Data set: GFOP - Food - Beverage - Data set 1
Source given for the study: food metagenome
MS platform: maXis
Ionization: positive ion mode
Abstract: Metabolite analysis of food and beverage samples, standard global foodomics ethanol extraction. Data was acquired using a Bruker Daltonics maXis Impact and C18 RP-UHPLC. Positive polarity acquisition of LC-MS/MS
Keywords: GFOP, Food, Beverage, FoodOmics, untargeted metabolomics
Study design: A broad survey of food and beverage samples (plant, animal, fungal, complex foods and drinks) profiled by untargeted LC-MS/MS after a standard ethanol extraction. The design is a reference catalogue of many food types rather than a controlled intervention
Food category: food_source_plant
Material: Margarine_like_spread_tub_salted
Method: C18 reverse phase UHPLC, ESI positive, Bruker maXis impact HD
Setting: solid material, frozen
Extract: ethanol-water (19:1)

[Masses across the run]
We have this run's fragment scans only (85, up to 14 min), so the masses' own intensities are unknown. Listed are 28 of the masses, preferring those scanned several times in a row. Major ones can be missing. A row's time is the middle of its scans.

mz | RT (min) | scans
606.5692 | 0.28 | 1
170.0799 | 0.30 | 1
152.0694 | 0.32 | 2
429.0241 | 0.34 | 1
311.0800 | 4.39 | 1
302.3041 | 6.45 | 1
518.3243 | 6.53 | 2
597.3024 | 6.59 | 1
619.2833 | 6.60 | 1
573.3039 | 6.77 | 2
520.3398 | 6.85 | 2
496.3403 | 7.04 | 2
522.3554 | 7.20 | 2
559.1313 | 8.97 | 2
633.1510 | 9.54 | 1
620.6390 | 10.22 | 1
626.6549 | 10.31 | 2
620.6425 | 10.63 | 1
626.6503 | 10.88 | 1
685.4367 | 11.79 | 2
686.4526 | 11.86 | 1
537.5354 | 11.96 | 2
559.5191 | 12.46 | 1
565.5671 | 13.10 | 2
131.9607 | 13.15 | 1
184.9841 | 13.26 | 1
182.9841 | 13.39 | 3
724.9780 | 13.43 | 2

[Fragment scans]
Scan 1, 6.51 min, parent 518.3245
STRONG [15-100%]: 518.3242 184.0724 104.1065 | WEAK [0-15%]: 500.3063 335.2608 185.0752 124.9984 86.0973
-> Level 3: LPC 18:3 | C26H48NO7P | [M+H]+. Double-bond position and branching are not determined.
Peak assignments:
- 86.0973 C5H12N+
- 104.1065 C5H14NO+
- 184.0724 C5H15NO4P+
- 518.3242 precursor

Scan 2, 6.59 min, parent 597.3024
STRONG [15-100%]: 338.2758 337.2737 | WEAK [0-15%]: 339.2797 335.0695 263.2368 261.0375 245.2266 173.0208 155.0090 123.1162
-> A weak lead: LPI 18:2, C27H49O12P, [M+H]+. (p = 0.67).
Peak assignments:
- 173.0208 C3H10O6P+
- 261.0375 C6H14O9P+
- 263.2368 C18H31O+
- 337.2737 C21H37O3+

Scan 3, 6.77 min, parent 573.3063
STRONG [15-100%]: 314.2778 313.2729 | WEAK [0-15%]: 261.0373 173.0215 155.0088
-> Likely the lipid LPI 16:0 (C25H49O12P, [M+H]+). (p = 0.90).
Peak assignments:
- 261.0373 C6H14O9P+
- 313.2729 C19H37O3+

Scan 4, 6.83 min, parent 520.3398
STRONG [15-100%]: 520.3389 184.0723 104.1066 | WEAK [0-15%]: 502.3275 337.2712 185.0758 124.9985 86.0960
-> Fragments are those of a lysophosphatidylcholine. Mass fits LPC 18:2, C26H50NO7P, as [M+H]+. Double-bond position and branching are not determined.
Peak assignments:
- 86.0960 C5H12N+
- 104.1066 C5H14NO+
- 184.0723 C5H15NO4P+
- 520.3389 precursor

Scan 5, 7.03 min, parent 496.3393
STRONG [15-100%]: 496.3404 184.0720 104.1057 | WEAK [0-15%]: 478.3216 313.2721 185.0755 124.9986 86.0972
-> Fragments are those of a lysophosphatidylcholine. Mass fits LPC 16:0, C24H50NO7P, as [M+H]+.
Peak assignments:
- 86.0972 C5H12N+
- 313.2721 C19H37O3+
- 496.3404 precursor

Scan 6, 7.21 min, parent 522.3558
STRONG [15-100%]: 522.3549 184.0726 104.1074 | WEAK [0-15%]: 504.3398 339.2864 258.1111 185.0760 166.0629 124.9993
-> [M+H]+ of LPC 18:1, C26H52NO7P (rule-based lipid annotation). Double-bond position and branching are not determined.
Peak assignments:
- 104.1074 C5H14NO+
- 124.9993 C2H6O4P+
- 184.0726 C5H15NO4P+
- 522.3549 precursor

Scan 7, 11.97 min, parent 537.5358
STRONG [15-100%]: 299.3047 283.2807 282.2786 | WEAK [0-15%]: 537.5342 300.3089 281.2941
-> [M+H]+ of C34H68N2O2; a weak lead is N-[2-(hexadecanoylamino)ethyl]hexadecanamide, CCCCCCCCCCCCCCCC(=O)NCCNC(=O)CCCCCCCCCCCCCCC or something close to it. (p = 0.68). Class: Fatty Acyls.
Peak assignments:
- 281.2941 C18H37N2+
- 282.2786 C18H36NO+
- 299.3047 C18H39N2O+
- 537.5342 precursor

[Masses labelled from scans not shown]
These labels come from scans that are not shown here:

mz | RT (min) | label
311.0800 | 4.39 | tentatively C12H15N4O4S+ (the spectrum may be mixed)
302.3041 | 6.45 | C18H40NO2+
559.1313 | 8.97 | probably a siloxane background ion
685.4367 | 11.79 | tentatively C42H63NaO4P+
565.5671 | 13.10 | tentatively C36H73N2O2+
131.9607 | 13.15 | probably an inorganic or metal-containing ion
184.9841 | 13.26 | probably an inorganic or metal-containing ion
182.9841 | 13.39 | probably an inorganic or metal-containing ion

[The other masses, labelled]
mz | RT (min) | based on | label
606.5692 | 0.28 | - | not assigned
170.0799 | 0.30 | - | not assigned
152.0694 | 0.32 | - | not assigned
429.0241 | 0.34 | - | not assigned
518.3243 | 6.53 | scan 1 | LPC 18:3, C26H48NO7P [M+H]+
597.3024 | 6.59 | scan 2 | tentatively LPI 18:2, C27H49O12P [M+H]+
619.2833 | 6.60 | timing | probably [M+Na]+ of the molecule that gives 597.3024 (tentatively LPI 18:2)
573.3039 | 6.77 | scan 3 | likely LPI 16:0, C25H49O12P [M+H]+
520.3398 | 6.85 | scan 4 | LPC 18:2, C26H50NO7P [M+H]+
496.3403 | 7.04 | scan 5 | LPC 16:0, C24H50NO7P [M+H]+
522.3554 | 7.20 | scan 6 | LPC 18:1, C26H52NO7P [M+H]+
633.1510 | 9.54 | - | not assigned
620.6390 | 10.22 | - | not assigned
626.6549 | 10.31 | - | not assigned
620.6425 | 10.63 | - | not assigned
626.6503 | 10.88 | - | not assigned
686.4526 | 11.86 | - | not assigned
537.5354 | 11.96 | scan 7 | tentatively N-[2-(hexadecanoylamino)ethyl]hexadecanamide or an isomer, C34H68N2O2 [M+H]+, usually a lab contaminant
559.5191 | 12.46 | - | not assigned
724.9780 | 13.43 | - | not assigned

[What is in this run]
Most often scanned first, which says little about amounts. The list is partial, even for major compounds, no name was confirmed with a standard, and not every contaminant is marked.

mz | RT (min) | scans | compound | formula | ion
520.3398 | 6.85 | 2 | LPC 18:2 | C26H50NO7P | [M+H]+
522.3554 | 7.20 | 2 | LPC 18:1 | C26H52NO7P | [M+H]+
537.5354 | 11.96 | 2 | tentatively N-[2-(hexadecanoylamino)ethyl]hexadecanamide or an isomer, usually a lab contaminant | C34H68N2O2 | [M+H]+
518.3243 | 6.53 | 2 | LPC 18:3 | C26H48NO7P | [M+H]+
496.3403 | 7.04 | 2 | LPC 16:0 | C24H50NO7P | [M+H]+
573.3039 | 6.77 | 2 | likely LPI 16:0 | C25H49O12P | [M+H]+
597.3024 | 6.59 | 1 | tentatively LPI 18:2 | C27H49O12P | [M+H]+